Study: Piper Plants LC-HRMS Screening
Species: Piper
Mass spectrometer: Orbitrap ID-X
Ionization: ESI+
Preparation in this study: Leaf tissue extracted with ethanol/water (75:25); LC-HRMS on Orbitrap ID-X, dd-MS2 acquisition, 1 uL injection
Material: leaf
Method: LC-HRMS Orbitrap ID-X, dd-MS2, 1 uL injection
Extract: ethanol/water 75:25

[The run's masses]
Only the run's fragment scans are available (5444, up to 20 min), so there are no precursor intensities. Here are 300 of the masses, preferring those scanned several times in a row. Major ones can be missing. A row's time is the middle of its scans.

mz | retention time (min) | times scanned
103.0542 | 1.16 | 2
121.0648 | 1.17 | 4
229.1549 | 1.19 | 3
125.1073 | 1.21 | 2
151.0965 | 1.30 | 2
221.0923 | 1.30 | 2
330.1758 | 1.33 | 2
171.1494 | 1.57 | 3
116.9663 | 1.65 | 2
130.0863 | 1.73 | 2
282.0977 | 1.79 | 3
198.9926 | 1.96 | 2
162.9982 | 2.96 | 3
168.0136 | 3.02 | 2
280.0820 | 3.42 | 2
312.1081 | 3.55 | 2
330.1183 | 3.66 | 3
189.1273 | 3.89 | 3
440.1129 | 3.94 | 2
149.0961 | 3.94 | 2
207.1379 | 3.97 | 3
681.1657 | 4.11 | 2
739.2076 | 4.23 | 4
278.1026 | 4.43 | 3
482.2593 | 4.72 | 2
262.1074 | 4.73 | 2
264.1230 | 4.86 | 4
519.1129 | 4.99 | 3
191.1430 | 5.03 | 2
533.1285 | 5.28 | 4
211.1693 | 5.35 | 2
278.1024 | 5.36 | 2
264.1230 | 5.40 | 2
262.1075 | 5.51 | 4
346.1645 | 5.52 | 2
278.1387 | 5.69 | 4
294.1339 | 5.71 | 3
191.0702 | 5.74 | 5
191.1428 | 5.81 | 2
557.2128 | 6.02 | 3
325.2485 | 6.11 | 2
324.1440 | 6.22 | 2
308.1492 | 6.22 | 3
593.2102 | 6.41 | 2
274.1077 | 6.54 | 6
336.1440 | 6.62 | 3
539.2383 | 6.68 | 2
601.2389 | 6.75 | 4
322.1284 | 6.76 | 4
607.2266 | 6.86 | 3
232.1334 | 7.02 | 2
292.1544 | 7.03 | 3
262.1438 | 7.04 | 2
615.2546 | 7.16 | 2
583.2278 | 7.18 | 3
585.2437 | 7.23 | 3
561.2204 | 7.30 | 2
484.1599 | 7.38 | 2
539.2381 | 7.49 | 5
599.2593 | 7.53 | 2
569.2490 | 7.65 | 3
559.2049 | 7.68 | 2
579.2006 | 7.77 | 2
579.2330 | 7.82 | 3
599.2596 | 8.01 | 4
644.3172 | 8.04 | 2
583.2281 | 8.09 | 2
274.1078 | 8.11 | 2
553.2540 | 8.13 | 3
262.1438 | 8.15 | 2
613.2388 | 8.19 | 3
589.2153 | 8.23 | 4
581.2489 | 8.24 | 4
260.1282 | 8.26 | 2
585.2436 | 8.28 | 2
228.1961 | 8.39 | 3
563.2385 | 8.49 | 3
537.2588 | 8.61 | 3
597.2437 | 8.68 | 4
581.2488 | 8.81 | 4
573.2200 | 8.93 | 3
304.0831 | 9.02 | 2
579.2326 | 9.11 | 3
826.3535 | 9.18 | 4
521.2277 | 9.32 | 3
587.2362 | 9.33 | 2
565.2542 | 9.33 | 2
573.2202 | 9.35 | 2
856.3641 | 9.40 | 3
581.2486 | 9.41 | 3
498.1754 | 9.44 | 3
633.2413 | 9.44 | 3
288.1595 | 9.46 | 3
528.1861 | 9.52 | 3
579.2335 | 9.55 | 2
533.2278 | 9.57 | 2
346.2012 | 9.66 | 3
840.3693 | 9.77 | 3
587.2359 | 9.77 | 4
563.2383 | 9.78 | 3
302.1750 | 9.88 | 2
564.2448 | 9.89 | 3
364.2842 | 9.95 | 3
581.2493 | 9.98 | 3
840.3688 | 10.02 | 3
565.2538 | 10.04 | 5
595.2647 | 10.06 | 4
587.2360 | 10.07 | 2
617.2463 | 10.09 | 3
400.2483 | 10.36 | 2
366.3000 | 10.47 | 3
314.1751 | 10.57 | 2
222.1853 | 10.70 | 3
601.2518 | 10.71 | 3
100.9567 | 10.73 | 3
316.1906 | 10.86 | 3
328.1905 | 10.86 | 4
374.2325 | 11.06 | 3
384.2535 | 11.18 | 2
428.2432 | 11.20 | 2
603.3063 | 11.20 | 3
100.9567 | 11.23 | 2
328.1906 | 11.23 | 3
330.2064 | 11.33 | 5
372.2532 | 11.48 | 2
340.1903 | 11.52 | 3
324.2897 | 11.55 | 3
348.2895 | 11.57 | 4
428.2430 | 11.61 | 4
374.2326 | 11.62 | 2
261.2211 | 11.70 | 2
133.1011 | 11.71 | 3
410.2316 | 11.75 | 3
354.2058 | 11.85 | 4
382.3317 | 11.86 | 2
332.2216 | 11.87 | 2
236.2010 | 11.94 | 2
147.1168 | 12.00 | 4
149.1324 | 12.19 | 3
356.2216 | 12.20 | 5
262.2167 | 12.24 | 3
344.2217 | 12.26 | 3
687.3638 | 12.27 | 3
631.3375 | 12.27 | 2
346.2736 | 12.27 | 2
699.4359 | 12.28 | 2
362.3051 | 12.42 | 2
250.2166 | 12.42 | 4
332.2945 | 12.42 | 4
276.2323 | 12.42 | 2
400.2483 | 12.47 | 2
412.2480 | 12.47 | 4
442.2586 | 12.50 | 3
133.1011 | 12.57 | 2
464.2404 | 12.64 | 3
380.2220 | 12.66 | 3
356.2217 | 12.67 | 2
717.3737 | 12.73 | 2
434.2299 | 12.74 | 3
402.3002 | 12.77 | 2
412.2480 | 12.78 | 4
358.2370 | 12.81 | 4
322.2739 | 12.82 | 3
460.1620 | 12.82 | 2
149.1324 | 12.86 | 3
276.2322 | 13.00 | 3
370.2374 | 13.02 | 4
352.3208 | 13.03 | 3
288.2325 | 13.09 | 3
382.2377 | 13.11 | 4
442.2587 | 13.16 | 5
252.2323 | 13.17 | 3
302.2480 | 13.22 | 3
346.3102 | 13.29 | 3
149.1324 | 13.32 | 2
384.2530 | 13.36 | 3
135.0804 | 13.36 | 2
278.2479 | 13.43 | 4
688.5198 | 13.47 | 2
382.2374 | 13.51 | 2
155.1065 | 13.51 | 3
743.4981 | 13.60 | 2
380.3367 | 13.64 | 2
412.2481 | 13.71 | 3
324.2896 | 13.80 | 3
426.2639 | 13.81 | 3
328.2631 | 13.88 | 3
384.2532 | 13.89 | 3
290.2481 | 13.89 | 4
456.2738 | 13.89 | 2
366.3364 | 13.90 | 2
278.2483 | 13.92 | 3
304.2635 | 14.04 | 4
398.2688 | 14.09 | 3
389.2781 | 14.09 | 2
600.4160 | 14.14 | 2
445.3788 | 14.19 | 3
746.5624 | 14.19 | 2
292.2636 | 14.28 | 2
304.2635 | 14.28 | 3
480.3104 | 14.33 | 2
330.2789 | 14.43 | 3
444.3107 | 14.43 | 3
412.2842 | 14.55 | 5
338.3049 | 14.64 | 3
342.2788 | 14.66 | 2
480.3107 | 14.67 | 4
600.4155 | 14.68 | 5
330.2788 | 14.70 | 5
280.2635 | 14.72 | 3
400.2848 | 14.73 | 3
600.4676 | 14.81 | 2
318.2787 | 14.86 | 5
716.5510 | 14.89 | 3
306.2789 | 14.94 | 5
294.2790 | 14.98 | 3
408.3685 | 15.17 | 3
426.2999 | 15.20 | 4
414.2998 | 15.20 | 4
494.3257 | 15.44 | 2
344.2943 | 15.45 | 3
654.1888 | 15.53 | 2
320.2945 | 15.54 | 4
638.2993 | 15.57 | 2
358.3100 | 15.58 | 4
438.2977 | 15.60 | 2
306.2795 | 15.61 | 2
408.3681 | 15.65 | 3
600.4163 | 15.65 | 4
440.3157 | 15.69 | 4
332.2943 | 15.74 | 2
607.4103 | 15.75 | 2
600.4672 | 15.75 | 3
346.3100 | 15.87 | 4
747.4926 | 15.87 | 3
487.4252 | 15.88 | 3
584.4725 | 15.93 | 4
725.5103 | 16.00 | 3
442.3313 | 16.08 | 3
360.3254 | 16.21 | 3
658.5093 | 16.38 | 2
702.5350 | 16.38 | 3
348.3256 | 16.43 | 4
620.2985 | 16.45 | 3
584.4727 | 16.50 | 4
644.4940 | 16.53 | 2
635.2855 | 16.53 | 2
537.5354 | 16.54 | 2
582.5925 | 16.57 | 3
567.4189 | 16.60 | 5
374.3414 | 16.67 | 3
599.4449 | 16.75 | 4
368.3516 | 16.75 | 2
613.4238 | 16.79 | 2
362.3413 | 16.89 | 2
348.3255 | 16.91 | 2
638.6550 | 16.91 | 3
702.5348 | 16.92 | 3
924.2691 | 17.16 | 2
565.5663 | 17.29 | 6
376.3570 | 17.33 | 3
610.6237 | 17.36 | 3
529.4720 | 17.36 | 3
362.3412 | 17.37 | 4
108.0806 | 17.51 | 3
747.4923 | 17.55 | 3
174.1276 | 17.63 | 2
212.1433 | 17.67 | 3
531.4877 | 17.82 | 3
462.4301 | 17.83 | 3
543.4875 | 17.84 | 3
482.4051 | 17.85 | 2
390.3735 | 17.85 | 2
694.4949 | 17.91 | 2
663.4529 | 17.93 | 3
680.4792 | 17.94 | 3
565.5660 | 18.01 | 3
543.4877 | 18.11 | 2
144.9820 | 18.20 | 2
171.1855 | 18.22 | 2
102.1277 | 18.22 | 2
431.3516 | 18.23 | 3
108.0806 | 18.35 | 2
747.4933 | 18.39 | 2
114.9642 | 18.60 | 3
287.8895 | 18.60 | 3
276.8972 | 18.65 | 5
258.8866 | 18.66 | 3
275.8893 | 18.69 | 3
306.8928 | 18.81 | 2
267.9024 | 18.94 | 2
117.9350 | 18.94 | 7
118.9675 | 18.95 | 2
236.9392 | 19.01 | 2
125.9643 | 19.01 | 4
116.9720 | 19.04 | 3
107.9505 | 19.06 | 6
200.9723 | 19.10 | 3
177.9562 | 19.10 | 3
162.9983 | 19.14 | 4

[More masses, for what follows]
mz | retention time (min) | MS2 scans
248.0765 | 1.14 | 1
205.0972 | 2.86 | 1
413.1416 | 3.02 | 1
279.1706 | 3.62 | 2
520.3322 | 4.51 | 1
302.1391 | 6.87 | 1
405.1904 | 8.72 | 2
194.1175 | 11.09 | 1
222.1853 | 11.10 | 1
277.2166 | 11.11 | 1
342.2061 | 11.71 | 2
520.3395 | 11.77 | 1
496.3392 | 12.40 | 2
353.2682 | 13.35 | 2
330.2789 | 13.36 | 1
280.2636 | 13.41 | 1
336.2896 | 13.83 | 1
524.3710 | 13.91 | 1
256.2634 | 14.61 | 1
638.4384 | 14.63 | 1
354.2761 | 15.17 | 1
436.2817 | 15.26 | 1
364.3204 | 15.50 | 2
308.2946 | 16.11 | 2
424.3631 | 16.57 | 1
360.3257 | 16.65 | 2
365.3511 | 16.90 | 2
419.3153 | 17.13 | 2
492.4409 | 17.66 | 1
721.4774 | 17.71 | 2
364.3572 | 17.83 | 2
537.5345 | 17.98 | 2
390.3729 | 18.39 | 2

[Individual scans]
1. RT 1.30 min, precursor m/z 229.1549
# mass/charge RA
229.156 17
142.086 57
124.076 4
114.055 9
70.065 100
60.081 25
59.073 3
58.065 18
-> [M]+ of C11H21N2O3; best candidate, uncertain: Tmap, CC(C(=O)N1CCCC1C(=O)[O-])[N+](C)(C)C. Estimated probability 0.69. Likely class: Carboxylic acids and derivatives.
Annotated peaks:
  58.065: C3H8N+ (C8H13NO3 lost)
  60.081: C3H10N+ (C8H11NO3 lost)
  70.065: C4H8N+ (C7H13NO3 lost)
  114.055: C5H8NO2+ (C6H13NO lost)
  124.076: C7H10NO+ (C4H11NO2 lost)
  142.086: C7H12NO2+ (C4H9NO lost)
  229.156: C11H21N2O3+ precursor
Possible structures for C11H20N2O3 [M]+ (probability):
  Tmap, CC(C(=O)N1CCCC1C(=O)[O-])[N+](C)(C)C (0.69)
  something else (0.31)

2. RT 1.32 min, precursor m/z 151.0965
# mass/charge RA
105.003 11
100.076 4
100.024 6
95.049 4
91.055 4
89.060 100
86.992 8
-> Likely Triethylene glycol, OCCOCCOCCO (C6H14O4, [M+H]+). Estimated probability 0.77. Likely class: Organooxygen compounds.
Annotated peaks:
  89.060: C4H9O2+ (*CCOCCO)
Possible structures for C6H14O4 [M+H]+ (probability):
  Triethylene glycol, OCCOCCOCCO (0.77)
  something else (0.23)

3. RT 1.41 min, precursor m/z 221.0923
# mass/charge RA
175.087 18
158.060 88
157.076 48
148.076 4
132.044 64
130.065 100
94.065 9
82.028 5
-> [M+H]+ of C11H12N2O3; best candidate, uncertain: Oxindolylalanine, NC(CC1C(=O)Nc2ccccc21)C(=O)O. Estimated probability 0.56.
Annotated peaks:
  82.028: C4H4NO+ (C7H9NO2 lost)
  94.065: C6H8N+ (C5H5NO3 lost)
  130.065: C9H8N+ (C2H5NO3 lost)
  132.044: C8H6NO+ (C3H7NO2 lost)
  157.076: C10H9N2+ (CH2O2 + H2O lost)
  158.060: C10H8NO+ (CH5NO2 lost)
  175.087: C10H11N2O+ (CH2O2 lost)
Possible structures for C11H12N2O3 [M+H]+ (probability):
  Oxindolylalanine, NC(CC1C(=O)Nc2ccccc21)C(=O)O (0.56)
  O=C(O)C1CC2c3ccccc3NOC2N1 (0.06)
  O=C(O)C1CC2(O)c3ccccc3NC2N1 (0.05)
  something else (0.33)

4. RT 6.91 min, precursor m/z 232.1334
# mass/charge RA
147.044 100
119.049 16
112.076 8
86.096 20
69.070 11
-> [M+H]+ of C14H17NO2; best candidate, uncertain: 3-(4-hydroxyphenyl)-1-piperidin-1-ylprop-2-en-1-one, O=C(C=Cc1ccc(O)cc1)N1CCCCC1. Estimated probability 0.57.
Annotated peaks:
  69.070: C5H9+ (C9H9NO2 lost)
  86.096: C5H12N+ (C9H6O2 lost)
  112.076: C6H10NO+ (C8H8O lost)
  119.049: C8H7O+ (C6H11NO lost)
  147.044: C9H7O2+ (C5H11N lost)
Possible structures for C14H17NO2 [M+H]+ (probability):
  3-(4-hydroxyphenyl)-1-piperidin-1-ylprop-2-en-1-one, O=C(C=Cc1ccc(O)cc1)N1CCCCC1 (0.57)
  something else (0.43)

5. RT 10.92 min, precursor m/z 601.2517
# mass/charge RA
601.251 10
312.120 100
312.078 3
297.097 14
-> [2M+Na]+ of C16H19NO4; best candidate, uncertain: COc1cc2c(cc1C=CC(=O)N1CCCCC1)OCO2. This ion alone may not settle the call. Estimated probability 0.64.
Annotated peaks:
  297.097: C14H17O7+
  312.120: C16H19NNaO4+
  601.251: C32H38N2NaO8+ precursor

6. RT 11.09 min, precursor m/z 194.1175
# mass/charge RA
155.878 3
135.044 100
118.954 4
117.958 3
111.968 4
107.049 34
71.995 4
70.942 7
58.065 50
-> [M]+ of C11H16NO2; a weak lead is (4-carboxyphenyl)methyl-trimethylazanium, C[N+](C)(C)Cc1ccc(C(=O)O)cc1 or something close to it. Estimated probability 0.52.
Annotated peaks:
  58.065: C3H8N+ (C8H8O2 lost)
  107.049: C7H7O+ (C4H9NO lost)
  135.044: C8H7O2+ (C3H9N lost)
Possible structures for C11H16NO2 [M]+ (probability):
  (4-carboxyphenyl)methyl-trimethylazanium, C[N+](C)(C)Cc1ccc(C(=O)O)cc1 (0.48)
  (3-carboxyphenyl)methyl-trimethylazanium, C[N+](C)(C)Cc1cccc(C(=O)O)c1 (0.06)
  something else (0.46)

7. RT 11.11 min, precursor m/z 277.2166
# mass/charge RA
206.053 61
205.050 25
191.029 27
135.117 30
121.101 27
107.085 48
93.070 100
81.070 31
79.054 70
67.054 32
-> Tentatively the lipid FA 18:3;O (C18H30O3, [M+H-H2O]+). A better scan would help confirm this. Estimated probability 0.63.
Annotated peaks:
  67.054: C5H7+
  79.054: C6H7+ (C12H22O2 lost)
  81.070: C6H9+ (C12H20O2 lost)
  93.070: C7H9+ (C11H20O2 lost)
  107.085: C8H11+ (C10H18O2 lost)
  121.101: C9H13+ (C9H16O2 lost)
  135.117: C10H15+ (C8H14O2 lost)

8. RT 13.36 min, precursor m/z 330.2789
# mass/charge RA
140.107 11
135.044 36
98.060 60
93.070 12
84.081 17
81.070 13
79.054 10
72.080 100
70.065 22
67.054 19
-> Tentatively the lipid FA 18:4 amide of pyrrolidine (C22H35NO, [M+H]+). Estimated probability 0.79.
Annotated peaks:
  67.054: C5H7+
  70.065: C4H8N+
  72.080: C4H10N+
  79.054: C6H7+
  81.070: C6H9+
  84.081: C5H10N+
  93.070: C7H9+
  98.060: C5H8NO+
  140.107: C8H14NO+ (C14H22 lost)

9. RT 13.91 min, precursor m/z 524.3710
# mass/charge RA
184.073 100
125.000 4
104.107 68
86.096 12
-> [M+H]+ of LPC 18:0, C26H54NO7P (rule-based lipid annotation).
Annotated peaks:
  86.096: C5H12N+
  104.107: C5H14NO+
  184.073: C5H15NO4P+

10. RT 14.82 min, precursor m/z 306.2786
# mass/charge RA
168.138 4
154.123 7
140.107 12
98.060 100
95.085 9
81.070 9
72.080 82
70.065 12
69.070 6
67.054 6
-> Tentatively the lipid FA 16:2 amide of pyrrolidine (C20H35NO, [M+H]+). Estimated probability 0.62.
Annotated peaks:
  67.054: C5H7+
  69.070: C5H9+
  70.065: C4H8N+
  72.080: C4H10N+
  81.070: C6H9+
  95.085: C7H11+
  98.060: C5H8NO+
  140.107: C8H14NO+ (C12H22 lost)
  154.123: C9H16NO+ (C11H20 lost)
  168.138: C10H18NO+ (C10H18 lost)

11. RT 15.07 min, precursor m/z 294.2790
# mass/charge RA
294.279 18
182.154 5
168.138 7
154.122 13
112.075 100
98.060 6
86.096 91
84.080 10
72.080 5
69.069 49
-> Tentatively the lipid FA 14:1 amide of piperidine (C19H35NO, [M+H]+). Estimated probability 0.65.
Annotated peaks:
  69.069: C5H9+
  72.080: C4H10N+
  84.080: C5H10N+
  86.096: C5H12N+
  98.060: C5H8NO+ (C14H28 lost)
  112.075: C6H10NO+ (C13H26 lost)
  154.122: C9H16NO+ (C10H20 lost)
  168.138: C10H18NO+ (C9H18 lost)
  182.154: C11H20NO+ (C8H16 lost)
  294.279: C19H36NO+ precursor

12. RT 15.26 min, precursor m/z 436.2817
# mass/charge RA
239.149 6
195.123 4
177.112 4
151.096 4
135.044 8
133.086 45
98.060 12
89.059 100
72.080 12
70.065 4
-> [M+Na]+ of C26H39NO3; a weak lead is O=C(CCCCCCCCCCCCC=Cc1ccc2c(c1)OCO2)N1CCCC1 or something close to it. Estimated probability 0.52. Likely class: Benzodioxoles. This ion alone may not settle the call.
Annotated peaks:
  70.065: C4H8N+
  72.080: C4H10N+
  98.060: C5H8NO+
  135.044: C8H7O2+

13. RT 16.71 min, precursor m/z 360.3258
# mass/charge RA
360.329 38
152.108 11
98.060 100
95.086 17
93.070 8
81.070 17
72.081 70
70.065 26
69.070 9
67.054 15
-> Tentatively the lipid FA 20:3 amide of pyrrolidine (C24H41NO, [M+H]+). Estimated probability 0.72.
Annotated peaks:
  67.054: C5H7+
  69.070: C5H9+
  70.065: C4H8N+
  72.081: C4H10N+
  81.070: C6H9+
  93.070: C7H9+
  95.086: C7H11+
  98.060: C5H8NO+
  360.329: C24H42NO+ precursor

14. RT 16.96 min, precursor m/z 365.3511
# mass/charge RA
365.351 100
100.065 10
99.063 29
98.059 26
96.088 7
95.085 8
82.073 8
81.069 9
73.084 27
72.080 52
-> Tentatively the lipid FA 19:2 amide of putrescine (C23H44N2O, [M+H]+). Estimated probability 0.58.
Annotated peaks:
  72.080: C4H10N+
  81.069: C6H9+
  95.085: C7H11+
  98.059: C5H8NO+
  365.351: C23H45N2O+ precursor

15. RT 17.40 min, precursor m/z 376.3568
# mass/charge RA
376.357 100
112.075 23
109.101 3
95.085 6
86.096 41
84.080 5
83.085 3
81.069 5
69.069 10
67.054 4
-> Tentatively the lipid FA 20:2 amide of piperidine (C25H45NO, [M+H]+). Estimated probability 0.62.
Annotated peaks:
  67.054: C5H7+
  69.069: C5H9+
  81.069: C6H9+
  83.085: C6H11+
  84.080: C5H10N+
  86.096: C5H12N+
  95.085: C7H11+
  109.101: C8H13+
  112.075: C6H10NO+
  376.357: C25H46NO+ precursor

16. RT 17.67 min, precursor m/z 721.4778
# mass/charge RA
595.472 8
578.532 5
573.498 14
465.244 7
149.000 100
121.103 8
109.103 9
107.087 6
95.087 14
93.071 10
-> Probably PA 36:3, C39H71O8P, as [M+Na]+. This ion alone may not settle the call. Estimated probability 0.74.

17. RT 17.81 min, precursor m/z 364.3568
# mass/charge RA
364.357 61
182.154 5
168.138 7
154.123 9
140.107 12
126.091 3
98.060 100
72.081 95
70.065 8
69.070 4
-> Tentatively the lipid FA 20:1 amide of pyrrolidine (C24H45NO, [M+H]+). Estimated probability 0.56.
Annotated peaks:
  70.065: C4H8N+
  72.081: C4H10N+
  98.060: C5H8NO+
  140.107: C8H14NO+
  154.123: C9H16NO+
  168.138: C10H18NO+ (C14H28 lost)
  182.154: C11H20NO+ (C13H26 lost)
  364.357: C24H46NO+ precursor

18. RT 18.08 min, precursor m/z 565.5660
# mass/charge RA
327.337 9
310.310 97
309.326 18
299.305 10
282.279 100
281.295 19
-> Likely N-[2-(hexadecanoylamino)ethyl]octadecanamide, CCCCCCCCCCCCCCCCCC(=O)NCCNC(=O)CCCCCCCCCCCCCCC or a close isomer (C36H72N2O2, [M+H]+). Estimated probability 0.73. Likely class: Fatty Acyls.
Annotated peaks:
  281.295: C18H37N2+
  282.279: C18H36NO+
  299.305: C18H39N2O+
  309.326: C20H41N2+
  310.310: C20H40NO+
  327.337: C20H43N2O+

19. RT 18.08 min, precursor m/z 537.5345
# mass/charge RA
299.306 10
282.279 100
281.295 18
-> Likely N-[2-(hexadecanoylamino)ethyl]hexadecanamide, CCCCCCCCCCCCCCCC(=O)NCCNC(=O)CCCCCCCCCCCCCCC or a close isomer (C34H68N2O2, [M+H]+). Estimated probability 0.73. Likely class: Fatty Acyls.
Annotated peaks:
  281.295: C18H37N2+
  282.279: C18H36NO+
  299.306: C18H39N2O+

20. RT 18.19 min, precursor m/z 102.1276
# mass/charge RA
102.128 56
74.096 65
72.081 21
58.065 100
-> Likely Triethylamine, CCN(CC)CC (C6H15N, [M+H]+). Estimated probability 0.77.
Annotated peaks:
  58.065: C3H8N+ (C3H8 lost)
  72.081: C4H10N+ (C2H6 lost)
  74.096: C4H12N+ (C2H4 lost)
  102.128: C6H16N+ precursor
Possible structures for C6H15N [M+H]+ (probability):
  Triethylamine, CCN(CC)CC (0.77)
  something else (0.23)

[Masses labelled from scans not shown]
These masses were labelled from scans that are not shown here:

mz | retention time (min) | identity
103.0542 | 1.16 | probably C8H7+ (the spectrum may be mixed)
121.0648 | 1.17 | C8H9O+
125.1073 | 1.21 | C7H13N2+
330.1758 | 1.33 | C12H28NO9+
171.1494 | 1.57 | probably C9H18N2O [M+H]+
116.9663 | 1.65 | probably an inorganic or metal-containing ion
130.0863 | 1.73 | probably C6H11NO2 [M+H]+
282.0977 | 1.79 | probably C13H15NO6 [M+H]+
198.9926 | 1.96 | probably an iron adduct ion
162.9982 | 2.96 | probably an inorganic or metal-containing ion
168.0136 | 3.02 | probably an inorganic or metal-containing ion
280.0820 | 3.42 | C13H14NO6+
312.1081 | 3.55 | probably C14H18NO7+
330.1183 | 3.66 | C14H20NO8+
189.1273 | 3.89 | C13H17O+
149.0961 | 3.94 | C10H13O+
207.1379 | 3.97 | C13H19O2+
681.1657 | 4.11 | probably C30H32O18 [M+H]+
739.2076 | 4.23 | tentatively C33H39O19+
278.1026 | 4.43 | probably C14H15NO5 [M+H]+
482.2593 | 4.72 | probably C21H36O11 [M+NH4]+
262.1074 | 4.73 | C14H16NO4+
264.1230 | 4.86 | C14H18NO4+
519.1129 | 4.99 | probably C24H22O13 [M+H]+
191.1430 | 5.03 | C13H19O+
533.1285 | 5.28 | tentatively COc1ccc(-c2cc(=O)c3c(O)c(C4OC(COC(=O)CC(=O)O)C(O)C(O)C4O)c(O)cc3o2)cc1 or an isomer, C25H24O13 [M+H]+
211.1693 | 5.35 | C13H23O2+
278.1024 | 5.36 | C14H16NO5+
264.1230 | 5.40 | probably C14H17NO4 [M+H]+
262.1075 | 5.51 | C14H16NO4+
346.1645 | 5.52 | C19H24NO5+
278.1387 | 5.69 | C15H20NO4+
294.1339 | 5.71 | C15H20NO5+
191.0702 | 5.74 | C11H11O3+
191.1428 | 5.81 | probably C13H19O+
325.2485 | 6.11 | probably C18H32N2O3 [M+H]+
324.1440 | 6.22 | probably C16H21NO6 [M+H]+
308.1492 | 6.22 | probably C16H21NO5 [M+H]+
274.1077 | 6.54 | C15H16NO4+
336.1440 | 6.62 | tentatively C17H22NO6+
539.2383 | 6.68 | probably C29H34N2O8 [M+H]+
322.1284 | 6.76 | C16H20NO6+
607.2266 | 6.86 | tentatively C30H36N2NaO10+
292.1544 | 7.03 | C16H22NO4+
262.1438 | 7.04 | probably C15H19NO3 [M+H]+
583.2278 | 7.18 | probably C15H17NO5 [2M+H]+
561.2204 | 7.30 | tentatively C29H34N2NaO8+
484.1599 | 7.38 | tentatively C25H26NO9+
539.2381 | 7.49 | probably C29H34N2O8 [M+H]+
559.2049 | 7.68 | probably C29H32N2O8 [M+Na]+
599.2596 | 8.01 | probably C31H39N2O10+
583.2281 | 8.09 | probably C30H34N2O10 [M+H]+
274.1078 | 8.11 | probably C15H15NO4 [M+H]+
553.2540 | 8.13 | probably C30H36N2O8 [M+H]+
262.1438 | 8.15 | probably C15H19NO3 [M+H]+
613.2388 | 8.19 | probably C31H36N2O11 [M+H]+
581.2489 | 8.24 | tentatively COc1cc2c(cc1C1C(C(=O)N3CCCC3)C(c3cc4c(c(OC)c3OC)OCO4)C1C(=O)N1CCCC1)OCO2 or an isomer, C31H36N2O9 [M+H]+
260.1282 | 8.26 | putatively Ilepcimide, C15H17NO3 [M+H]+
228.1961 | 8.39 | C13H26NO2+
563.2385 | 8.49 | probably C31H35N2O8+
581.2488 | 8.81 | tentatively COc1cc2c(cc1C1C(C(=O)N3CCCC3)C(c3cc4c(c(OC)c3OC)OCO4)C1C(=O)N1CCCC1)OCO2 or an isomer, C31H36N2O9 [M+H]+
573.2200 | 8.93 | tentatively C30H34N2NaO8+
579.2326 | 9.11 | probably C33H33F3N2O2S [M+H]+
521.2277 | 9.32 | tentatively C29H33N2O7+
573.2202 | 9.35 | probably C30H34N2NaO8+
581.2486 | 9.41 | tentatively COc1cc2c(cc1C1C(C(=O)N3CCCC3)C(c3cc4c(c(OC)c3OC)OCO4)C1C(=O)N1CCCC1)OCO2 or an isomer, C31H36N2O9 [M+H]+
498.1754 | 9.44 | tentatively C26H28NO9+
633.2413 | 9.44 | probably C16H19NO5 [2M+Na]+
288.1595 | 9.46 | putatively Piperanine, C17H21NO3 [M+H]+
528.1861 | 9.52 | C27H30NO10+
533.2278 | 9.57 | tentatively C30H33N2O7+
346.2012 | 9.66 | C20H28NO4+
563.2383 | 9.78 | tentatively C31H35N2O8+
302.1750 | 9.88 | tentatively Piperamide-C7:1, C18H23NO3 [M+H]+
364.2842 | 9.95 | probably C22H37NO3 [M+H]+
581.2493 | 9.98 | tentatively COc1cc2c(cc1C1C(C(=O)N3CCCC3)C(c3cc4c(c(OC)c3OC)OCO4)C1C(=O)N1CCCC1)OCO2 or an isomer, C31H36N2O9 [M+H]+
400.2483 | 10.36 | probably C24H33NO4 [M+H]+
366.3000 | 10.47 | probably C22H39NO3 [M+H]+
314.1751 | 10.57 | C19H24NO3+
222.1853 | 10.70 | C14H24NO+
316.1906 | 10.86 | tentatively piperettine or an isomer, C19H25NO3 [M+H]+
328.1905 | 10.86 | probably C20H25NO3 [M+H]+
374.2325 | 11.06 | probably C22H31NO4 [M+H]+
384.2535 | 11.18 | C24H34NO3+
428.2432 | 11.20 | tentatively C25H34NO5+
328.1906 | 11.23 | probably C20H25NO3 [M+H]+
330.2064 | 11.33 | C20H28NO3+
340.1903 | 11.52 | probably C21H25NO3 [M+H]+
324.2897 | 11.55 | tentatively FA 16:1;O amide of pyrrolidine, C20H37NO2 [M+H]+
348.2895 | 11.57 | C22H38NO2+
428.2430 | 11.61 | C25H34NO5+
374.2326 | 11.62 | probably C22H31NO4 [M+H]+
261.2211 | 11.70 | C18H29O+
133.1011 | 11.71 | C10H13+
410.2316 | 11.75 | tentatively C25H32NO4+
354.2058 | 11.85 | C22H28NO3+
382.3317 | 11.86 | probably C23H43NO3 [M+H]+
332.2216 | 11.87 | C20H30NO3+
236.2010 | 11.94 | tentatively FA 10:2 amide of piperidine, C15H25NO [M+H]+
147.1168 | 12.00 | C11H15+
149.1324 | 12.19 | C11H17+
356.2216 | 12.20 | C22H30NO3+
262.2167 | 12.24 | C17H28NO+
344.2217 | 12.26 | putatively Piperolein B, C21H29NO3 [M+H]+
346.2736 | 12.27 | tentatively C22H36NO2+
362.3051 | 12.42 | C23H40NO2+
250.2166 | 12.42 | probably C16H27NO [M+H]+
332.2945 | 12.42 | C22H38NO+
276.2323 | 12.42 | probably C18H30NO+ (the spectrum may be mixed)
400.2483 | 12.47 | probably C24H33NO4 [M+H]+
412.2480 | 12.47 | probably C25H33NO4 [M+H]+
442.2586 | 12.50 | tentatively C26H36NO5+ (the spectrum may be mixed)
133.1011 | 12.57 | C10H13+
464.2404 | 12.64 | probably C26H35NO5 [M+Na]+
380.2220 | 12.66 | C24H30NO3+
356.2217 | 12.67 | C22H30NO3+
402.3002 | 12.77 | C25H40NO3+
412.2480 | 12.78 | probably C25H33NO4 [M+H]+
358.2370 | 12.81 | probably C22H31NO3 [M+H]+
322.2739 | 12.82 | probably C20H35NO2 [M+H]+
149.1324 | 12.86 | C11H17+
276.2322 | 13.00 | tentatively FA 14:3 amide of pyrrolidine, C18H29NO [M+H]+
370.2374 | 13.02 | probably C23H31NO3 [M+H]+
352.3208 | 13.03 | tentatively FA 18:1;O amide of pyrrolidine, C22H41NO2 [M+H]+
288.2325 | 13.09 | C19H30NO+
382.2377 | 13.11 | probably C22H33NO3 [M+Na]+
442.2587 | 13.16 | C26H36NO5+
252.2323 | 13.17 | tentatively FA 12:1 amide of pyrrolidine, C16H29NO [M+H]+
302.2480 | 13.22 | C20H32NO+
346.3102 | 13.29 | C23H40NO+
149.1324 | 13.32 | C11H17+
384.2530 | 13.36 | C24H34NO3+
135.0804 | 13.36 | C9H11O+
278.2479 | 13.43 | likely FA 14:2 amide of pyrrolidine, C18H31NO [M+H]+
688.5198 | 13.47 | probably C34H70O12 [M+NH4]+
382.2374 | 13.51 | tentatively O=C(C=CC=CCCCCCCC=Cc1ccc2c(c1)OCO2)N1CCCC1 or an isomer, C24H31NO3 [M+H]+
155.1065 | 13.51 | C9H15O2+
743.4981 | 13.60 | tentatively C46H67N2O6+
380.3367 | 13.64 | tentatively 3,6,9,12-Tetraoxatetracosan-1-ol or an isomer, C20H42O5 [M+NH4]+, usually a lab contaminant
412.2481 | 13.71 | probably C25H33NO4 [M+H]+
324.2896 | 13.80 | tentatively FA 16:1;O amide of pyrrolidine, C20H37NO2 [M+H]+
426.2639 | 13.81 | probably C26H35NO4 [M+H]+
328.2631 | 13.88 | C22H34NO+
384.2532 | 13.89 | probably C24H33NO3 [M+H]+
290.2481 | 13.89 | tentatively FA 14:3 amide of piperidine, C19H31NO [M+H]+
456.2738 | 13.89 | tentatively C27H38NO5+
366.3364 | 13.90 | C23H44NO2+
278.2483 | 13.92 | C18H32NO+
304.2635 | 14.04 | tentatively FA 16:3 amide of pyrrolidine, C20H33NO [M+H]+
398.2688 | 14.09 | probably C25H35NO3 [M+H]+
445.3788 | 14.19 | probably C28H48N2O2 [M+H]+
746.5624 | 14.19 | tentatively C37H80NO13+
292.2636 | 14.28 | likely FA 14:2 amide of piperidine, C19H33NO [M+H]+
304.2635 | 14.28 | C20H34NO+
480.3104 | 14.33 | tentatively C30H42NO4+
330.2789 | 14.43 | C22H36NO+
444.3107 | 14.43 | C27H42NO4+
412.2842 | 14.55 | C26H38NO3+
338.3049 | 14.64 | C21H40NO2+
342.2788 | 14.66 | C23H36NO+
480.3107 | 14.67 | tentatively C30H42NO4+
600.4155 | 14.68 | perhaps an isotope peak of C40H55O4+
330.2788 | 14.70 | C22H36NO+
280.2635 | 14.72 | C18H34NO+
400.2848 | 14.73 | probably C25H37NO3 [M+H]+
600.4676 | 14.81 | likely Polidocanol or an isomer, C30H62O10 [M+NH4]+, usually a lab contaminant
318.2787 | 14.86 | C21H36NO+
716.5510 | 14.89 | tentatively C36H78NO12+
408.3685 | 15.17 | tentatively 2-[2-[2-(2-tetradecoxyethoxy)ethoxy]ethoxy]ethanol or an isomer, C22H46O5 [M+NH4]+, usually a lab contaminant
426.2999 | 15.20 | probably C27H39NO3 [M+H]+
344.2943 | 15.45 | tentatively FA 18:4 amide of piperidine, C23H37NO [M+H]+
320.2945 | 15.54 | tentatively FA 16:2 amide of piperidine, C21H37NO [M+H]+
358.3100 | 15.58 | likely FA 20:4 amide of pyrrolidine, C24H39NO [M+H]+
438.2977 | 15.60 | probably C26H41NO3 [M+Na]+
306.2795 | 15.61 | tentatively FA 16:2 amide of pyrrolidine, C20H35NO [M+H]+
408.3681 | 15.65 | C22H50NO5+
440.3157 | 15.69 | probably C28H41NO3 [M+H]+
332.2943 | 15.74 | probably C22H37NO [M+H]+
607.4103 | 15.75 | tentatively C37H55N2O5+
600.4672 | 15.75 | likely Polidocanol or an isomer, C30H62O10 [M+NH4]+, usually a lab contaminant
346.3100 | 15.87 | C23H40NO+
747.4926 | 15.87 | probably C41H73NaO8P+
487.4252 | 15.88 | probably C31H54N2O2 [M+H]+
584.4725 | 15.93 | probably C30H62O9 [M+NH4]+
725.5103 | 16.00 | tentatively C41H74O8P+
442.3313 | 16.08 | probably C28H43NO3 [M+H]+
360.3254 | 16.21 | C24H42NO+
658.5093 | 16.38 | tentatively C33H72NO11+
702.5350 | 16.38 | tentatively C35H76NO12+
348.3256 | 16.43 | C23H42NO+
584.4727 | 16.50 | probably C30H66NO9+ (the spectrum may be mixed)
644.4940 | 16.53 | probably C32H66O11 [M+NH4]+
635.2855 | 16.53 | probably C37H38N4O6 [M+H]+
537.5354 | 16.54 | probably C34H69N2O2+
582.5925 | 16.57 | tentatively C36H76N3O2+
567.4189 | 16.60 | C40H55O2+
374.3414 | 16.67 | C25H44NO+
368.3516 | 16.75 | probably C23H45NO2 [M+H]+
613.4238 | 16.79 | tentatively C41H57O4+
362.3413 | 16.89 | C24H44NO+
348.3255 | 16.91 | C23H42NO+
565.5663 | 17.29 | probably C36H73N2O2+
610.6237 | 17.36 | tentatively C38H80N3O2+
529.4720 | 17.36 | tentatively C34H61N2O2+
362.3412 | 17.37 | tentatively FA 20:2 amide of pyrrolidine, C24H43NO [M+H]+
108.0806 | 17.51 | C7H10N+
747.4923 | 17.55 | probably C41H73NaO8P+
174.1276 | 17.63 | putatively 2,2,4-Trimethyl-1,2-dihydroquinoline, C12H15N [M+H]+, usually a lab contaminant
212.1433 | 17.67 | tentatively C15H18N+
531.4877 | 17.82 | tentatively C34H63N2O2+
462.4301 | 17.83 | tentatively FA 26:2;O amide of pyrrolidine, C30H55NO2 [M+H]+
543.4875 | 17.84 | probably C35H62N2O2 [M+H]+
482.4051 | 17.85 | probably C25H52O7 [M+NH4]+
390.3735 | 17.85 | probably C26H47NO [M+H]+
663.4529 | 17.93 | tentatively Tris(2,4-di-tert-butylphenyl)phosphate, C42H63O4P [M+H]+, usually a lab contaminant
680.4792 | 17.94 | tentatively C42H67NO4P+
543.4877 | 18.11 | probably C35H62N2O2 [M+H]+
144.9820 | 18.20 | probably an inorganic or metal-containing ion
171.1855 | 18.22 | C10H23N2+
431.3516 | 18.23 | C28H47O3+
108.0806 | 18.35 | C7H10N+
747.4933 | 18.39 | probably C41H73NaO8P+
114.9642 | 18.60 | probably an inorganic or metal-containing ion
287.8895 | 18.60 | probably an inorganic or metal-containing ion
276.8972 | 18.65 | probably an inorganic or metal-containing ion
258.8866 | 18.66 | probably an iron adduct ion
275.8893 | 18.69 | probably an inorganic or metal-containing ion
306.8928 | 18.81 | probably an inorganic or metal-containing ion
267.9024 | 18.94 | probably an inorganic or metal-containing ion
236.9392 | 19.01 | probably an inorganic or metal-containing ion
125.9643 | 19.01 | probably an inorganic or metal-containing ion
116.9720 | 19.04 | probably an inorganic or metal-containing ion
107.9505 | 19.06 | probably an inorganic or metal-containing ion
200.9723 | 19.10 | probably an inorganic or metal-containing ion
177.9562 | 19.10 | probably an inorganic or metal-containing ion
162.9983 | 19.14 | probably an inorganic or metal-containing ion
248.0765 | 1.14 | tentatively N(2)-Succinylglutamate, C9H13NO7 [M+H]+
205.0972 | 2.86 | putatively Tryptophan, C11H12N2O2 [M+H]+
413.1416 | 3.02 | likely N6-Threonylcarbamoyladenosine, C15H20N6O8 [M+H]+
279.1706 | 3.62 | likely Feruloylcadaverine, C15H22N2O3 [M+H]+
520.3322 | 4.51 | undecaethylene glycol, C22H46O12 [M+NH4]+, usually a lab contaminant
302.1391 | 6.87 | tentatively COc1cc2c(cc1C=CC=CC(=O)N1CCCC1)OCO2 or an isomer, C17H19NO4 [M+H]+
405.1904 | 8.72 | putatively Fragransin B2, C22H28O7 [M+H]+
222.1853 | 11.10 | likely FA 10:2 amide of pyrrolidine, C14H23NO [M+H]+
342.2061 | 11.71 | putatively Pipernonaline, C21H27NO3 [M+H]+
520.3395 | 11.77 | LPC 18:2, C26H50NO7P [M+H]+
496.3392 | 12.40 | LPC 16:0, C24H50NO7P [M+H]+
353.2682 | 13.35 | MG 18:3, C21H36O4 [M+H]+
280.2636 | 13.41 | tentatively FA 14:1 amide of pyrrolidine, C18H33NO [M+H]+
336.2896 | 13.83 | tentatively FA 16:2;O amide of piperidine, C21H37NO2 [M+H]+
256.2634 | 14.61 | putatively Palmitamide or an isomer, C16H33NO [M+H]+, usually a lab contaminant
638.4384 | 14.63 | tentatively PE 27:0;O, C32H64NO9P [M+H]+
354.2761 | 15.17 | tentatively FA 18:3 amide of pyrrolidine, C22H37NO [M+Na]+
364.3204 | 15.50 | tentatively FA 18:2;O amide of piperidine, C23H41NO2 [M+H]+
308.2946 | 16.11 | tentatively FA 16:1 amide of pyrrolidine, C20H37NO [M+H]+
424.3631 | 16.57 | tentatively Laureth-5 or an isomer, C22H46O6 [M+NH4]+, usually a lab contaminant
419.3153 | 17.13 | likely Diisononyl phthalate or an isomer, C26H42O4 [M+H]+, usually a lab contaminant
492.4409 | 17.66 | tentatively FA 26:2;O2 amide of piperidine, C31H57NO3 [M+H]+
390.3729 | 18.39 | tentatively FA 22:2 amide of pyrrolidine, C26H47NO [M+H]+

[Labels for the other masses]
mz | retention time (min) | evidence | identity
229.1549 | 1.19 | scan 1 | tentatively Tmap, C11H21N2O3 [M]+
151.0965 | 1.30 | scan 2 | likely Triethylene glycol, C6H14O4 [M+H]+, usually a lab contaminant
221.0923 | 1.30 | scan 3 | tentatively Oxindolylalanine, C11H12N2O3 [M+H]+
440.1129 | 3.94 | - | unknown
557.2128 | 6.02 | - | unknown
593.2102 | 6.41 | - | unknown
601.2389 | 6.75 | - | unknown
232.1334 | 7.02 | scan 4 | tentatively 3-(4-hydroxyphenyl)-1-piperidin-1-ylprop-2-en-1-one, C14H17NO2 [M+H]+
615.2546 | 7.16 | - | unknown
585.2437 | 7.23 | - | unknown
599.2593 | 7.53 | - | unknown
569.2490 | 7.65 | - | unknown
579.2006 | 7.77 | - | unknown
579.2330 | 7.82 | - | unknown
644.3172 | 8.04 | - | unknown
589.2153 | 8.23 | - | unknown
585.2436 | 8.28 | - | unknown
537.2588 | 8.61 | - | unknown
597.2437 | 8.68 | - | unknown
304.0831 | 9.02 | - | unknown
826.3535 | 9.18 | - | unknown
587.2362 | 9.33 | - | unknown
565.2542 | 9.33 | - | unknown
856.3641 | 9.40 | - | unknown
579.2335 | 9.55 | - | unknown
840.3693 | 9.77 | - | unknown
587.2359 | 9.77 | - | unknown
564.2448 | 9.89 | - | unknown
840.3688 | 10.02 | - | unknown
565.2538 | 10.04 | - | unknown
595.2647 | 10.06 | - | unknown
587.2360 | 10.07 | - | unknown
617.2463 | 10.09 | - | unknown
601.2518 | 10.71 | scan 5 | tentatively COc1cc2c(cc1C=CC(=O)N1CCCCC1)OCO2, C16H19NO4 [2M+Na]+
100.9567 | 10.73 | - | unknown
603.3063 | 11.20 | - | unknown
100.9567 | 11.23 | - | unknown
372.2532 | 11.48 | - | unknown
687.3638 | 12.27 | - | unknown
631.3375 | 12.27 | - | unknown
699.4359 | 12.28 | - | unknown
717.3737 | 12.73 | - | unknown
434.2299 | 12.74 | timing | probably [M+Na]+ of the molecule that gives 412.2480 (C25H33NO4)
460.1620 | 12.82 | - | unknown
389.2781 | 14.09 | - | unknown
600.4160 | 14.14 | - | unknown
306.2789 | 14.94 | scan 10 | tentatively FA 16:2 amide of pyrrolidine, C20H35NO [M+H]+
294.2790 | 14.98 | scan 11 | tentatively FA 14:1 amide of piperidine, C19H35NO [M+H]+
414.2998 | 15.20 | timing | probably [M+H]+ of the molecule that gives 436.2817 (tentatively O=C(CCCCCCCCCCCCC=Cc1ccc2c(c1)OCO2)N1CCCC1 or an isomer)
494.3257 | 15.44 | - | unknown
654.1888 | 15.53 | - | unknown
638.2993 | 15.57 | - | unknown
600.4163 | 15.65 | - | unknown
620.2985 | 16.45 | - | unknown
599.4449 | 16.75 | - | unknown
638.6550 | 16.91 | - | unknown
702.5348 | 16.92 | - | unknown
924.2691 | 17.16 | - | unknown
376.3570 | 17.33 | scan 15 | tentatively FA 20:2 amide of piperidine, C25H45NO [M+H]+
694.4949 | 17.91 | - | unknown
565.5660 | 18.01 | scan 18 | likely N-[2-(hexadecanoylamino)ethyl]octadecanamide or an isomer, C36H72N2O2 [M+H]+, usually a lab contaminant
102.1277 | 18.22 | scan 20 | likely Triethylamine, C6H15N [M+H]+, usually a lab contaminant
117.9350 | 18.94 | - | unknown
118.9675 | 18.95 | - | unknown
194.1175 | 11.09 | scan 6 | tentatively (4-carboxyphenyl)methyl-trimethylazanium or an isomer, C11H16NO2 [M]+, usually a lab contaminant
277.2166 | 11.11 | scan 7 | tentatively FA 18:3;O, C18H30O3 [M+H-H2O]+
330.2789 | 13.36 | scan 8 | tentatively FA 18:4 amide of pyrrolidine, C22H35NO [M+H]+
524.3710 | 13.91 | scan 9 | LPC 18:0, C26H54NO7P [M+H]+
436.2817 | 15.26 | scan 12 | tentatively O=C(CCCCCCCCCCCCC=Cc1ccc2c(c1)OCO2)N1CCCC1 or an isomer, C26H39NO3 [M+Na]+
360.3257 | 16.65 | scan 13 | tentatively FA 20:3 amide of pyrrolidine, C24H41NO [M+H]+
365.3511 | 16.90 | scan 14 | tentatively FA 19:2 amide of putrescine, C23H44N2O [M+H]+
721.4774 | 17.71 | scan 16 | likely PA 36:3, C39H71O8P [M+Na]+
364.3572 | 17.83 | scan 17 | tentatively FA 20:1 amide of pyrrolidine, C24H45NO [M+H]+
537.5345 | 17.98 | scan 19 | likely N-[2-(hexadecanoylamino)ethyl]hexadecanamide or an isomer, C34H68N2O2 [M+H]+, usually a lab contaminant

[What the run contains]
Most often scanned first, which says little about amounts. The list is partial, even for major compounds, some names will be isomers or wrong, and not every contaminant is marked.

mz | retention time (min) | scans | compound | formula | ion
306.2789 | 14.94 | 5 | tentatively FA 16:2 amide of pyrrolidine | C20H35NO | [M+H]+
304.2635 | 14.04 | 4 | tentatively FA 16:3 amide of pyrrolidine | C20H33NO | [M+H]+
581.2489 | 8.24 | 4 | tentatively COc1cc2c(cc1C1C(C(=O)N3CCCC3)C(c3cc4c(c(OC)c3OC)OCO4)C1C(=O)N1CCCC1)OCO2 or an isomer | C31H36N2O9 | [M+H]+
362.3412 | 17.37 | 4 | tentatively FA 20:2 amide of pyrrolidine | C24H43NO | [M+H]+
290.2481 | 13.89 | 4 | tentatively FA 14:3 amide of piperidine | C19H31NO | [M+H]+
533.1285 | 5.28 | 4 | tentatively COc1ccc(-c2cc(=O)c3c(O)c(C4OC(COC(=O)CC(=O)O)C(O)C(O)C4O)c(O)cc3o2)cc1 or an isomer | C25H24O13 | [M+H]+
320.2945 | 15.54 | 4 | tentatively FA 16:2 amide of piperidine | C21H37NO | [M+H]+
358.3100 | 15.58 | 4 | likely FA 20:4 amide of pyrrolidine | C24H39NO | [M+H]+
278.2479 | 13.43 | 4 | likely FA 14:2 amide of pyrrolidine | C18H31NO | [M+H]+
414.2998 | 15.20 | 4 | tentatively O=C(CCCCCCCCCCCCC=Cc1ccc2c(c1)OCO2)N1CCCC1 or an isomer | C26H39NO3 | probably [M+H]+
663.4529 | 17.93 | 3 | tentatively Tris(2,4-di-tert-butylphenyl)phosphate, usually a lab contaminant | C42H63O4P | [M+H]+
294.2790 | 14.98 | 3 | tentatively FA 14:1 amide of piperidine | C19H35NO | [M+H]+
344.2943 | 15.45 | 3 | tentatively FA 18:4 amide of piperidine | C23H37NO | [M+H]+
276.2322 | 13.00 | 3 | tentatively FA 14:3 amide of pyrrolidine | C18H29NO | [M+H]+
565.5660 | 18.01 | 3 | likely N-[2-(hexadecanoylamino)ethyl]octadecanamide or an isomer, usually a lab contaminant | C36H72N2O2 | [M+H]+
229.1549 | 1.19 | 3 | tentatively Tmap | C11H21N2O3 | [M]+
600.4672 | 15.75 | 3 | likely Polidocanol or an isomer, usually a lab contaminant | C30H62O10 | [M+NH4]+
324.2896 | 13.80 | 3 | tentatively FA 16:1;O amide of pyrrolidine | C20H37NO2 | [M+H]+
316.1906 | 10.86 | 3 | tentatively piperettine or an isomer | C19H25NO3 | [M+H]+
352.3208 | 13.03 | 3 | tentatively FA 18:1;O amide of pyrrolidine | C22H41NO2 | [M+H]+
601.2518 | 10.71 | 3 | tentatively COc1cc2c(cc1C=CC(=O)N1CCCCC1)OCO2 | C16H19NO4 | [2M+Na]+
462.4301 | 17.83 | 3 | tentatively FA 26:2;O amide of pyrrolidine | C30H55NO2 | [M+H]+
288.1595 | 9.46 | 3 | putatively Piperanine | C17H21NO3 | [M+H]+
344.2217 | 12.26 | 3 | putatively Piperolein B | C21H29NO3 | [M+H]+
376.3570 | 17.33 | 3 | tentatively FA 20:2 amide of piperidine | C25H45NO | [M+H]+
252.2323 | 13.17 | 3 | tentatively FA 12:1 amide of pyrrolidine | C16H29NO | [M+H]+
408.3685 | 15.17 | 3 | tentatively 2-[2-[2-(2-tetradecoxyethoxy)ethoxy]ethoxy]ethanol or an isomer, usually a lab contaminant | C22H46O5 | [M+NH4]+
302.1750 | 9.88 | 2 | tentatively Piperamide-C7:1 | C18H23NO3 | [M+H]+
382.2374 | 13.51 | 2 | tentatively O=C(C=CC=CCCCCCCC=Cc1ccc2c(c1)OCO2)N1CCCC1 or an isomer | C24H31NO3 | [M+H]+
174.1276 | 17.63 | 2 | putatively 2,2,4-Trimethyl-1,2-dihydroquinoline, usually a lab contaminant | C12H15N | [M+H]+
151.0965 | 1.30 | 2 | likely Triethylene glycol, usually a lab contaminant | C6H14O4 | [M+H]+
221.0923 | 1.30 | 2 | tentatively Oxindolylalanine | C11H12N2O3 | [M+H]+
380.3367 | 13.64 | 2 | tentatively 3,6,9,12-Tetraoxatetracosan-1-ol or an isomer, usually a lab contaminant | C20H42O5 | [M+NH4]+
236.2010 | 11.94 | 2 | tentatively FA 10:2 amide of piperidine | C15H25NO | [M+H]+
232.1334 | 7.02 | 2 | tentatively 3-(4-hydroxyphenyl)-1-piperidin-1-ylprop-2-en-1-one | C14H17NO2 | [M+H]+
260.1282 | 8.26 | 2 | putatively Ilepcimide | C15H17NO3 | [M+H]+
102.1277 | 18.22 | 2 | likely Triethylamine, usually a lab contaminant | C6H15N | [M+H]+
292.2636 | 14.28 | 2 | likely FA 14:2 amide of piperidine | C19H33NO | [M+H]+
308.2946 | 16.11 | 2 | tentatively FA 16:1 amide of pyrrolidine | C20H37NO | [M+H]+
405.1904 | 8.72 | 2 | putatively Fragransin B2 | C22H28O7 | [M+H]+
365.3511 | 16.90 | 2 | tentatively FA 19:2 amide of putrescine | C23H44N2O | [M+H]+
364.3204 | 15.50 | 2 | tentatively FA 18:2;O amide of piperidine | C23H41NO2 | [M+H]+
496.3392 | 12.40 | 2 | LPC 16:0 | C24H50NO7P | [M+H]+
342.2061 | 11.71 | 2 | putatively Pipernonaline | C21H27NO3 | [M+H]+
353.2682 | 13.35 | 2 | MG 18:3 | C21H36O4 | [M+H]+
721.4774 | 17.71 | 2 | likely PA 36:3 | C39H71O8P | [M+Na]+
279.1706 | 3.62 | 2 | likely Feruloylcadaverine | C15H22N2O3 | [M+H]+
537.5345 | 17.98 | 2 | likely N-[2-(hexadecanoylamino)ethyl]hexadecanamide or an isomer, usually a lab contaminant | C34H68N2O2 | [M+H]+
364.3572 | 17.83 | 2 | tentatively FA 20:1 amide of pyrrolidine | C24H45NO | [M+H]+
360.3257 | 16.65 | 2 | tentatively FA 20:3 amide of pyrrolidine | C24H41NO | [M+H]+
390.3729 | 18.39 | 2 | tentatively FA 22:2 amide of pyrrolidine | C26H47NO | [M+H]+
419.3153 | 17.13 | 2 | likely Diisononyl phthalate or an isomer, usually a lab contaminant | C26H42O4 | [M+H]+
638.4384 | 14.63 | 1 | tentatively PE 27:0;O | C32H64NO9P | [M+H]+
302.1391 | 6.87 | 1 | tentatively COc1cc2c(cc1C=CC=CC(=O)N1CCCC1)OCO2 or an isomer | C17H19NO4 | [M+H]+
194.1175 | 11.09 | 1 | tentatively (4-carboxyphenyl)methyl-trimethylazanium or an isomer, usually a lab contaminant | C11H16NO2 | [M]+
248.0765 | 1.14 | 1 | tentatively N(2)-Succinylglutamate | C9H13NO7 | [M+H]+
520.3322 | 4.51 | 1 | undecaethylene glycol, usually a lab contaminant | C22H46O12 | [M+NH4]+
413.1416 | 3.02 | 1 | likely N6-Threonylcarbamoyladenosine | C15H20N6O8 | [M+H]+
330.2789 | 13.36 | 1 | tentatively FA 18:4 amide of pyrrolidine | C22H35NO | [M+H]+
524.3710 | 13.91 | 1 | LPC 18:0 | C26H54NO7P | [M+H]+
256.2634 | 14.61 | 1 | putatively Palmitamide or an isomer, usually a lab contaminant | C16H33NO | [M+H]+
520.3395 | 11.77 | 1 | LPC 18:2 | C26H50NO7P | [M+H]+
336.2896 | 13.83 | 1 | tentatively FA 16:2;O amide of piperidine | C21H37NO2 | [M+H]+
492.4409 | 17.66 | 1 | tentatively FA 26:2;O2 amide of piperidine | C31H57NO3 | [M+H]+
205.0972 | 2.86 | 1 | putatively Tryptophan | C11H12N2O2 | [M+H]+
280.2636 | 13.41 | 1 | tentatively FA 14:1 amide of pyrrolidine | C18H33NO | [M+H]+
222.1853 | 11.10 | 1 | likely FA 10:2 amide of pyrrolidine | C14H23NO | [M+H]+
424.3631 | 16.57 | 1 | tentatively Laureth-5 or an isomer, usually a lab contaminant | C22H46O6 | [M+NH4]+
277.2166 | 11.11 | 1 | tentatively FA 18:3;O | C18H30O3 | [M+H-H2O]+
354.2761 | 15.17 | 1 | tentatively FA 18:3 amide of pyrrolidine | C22H37NO | [M+Na]+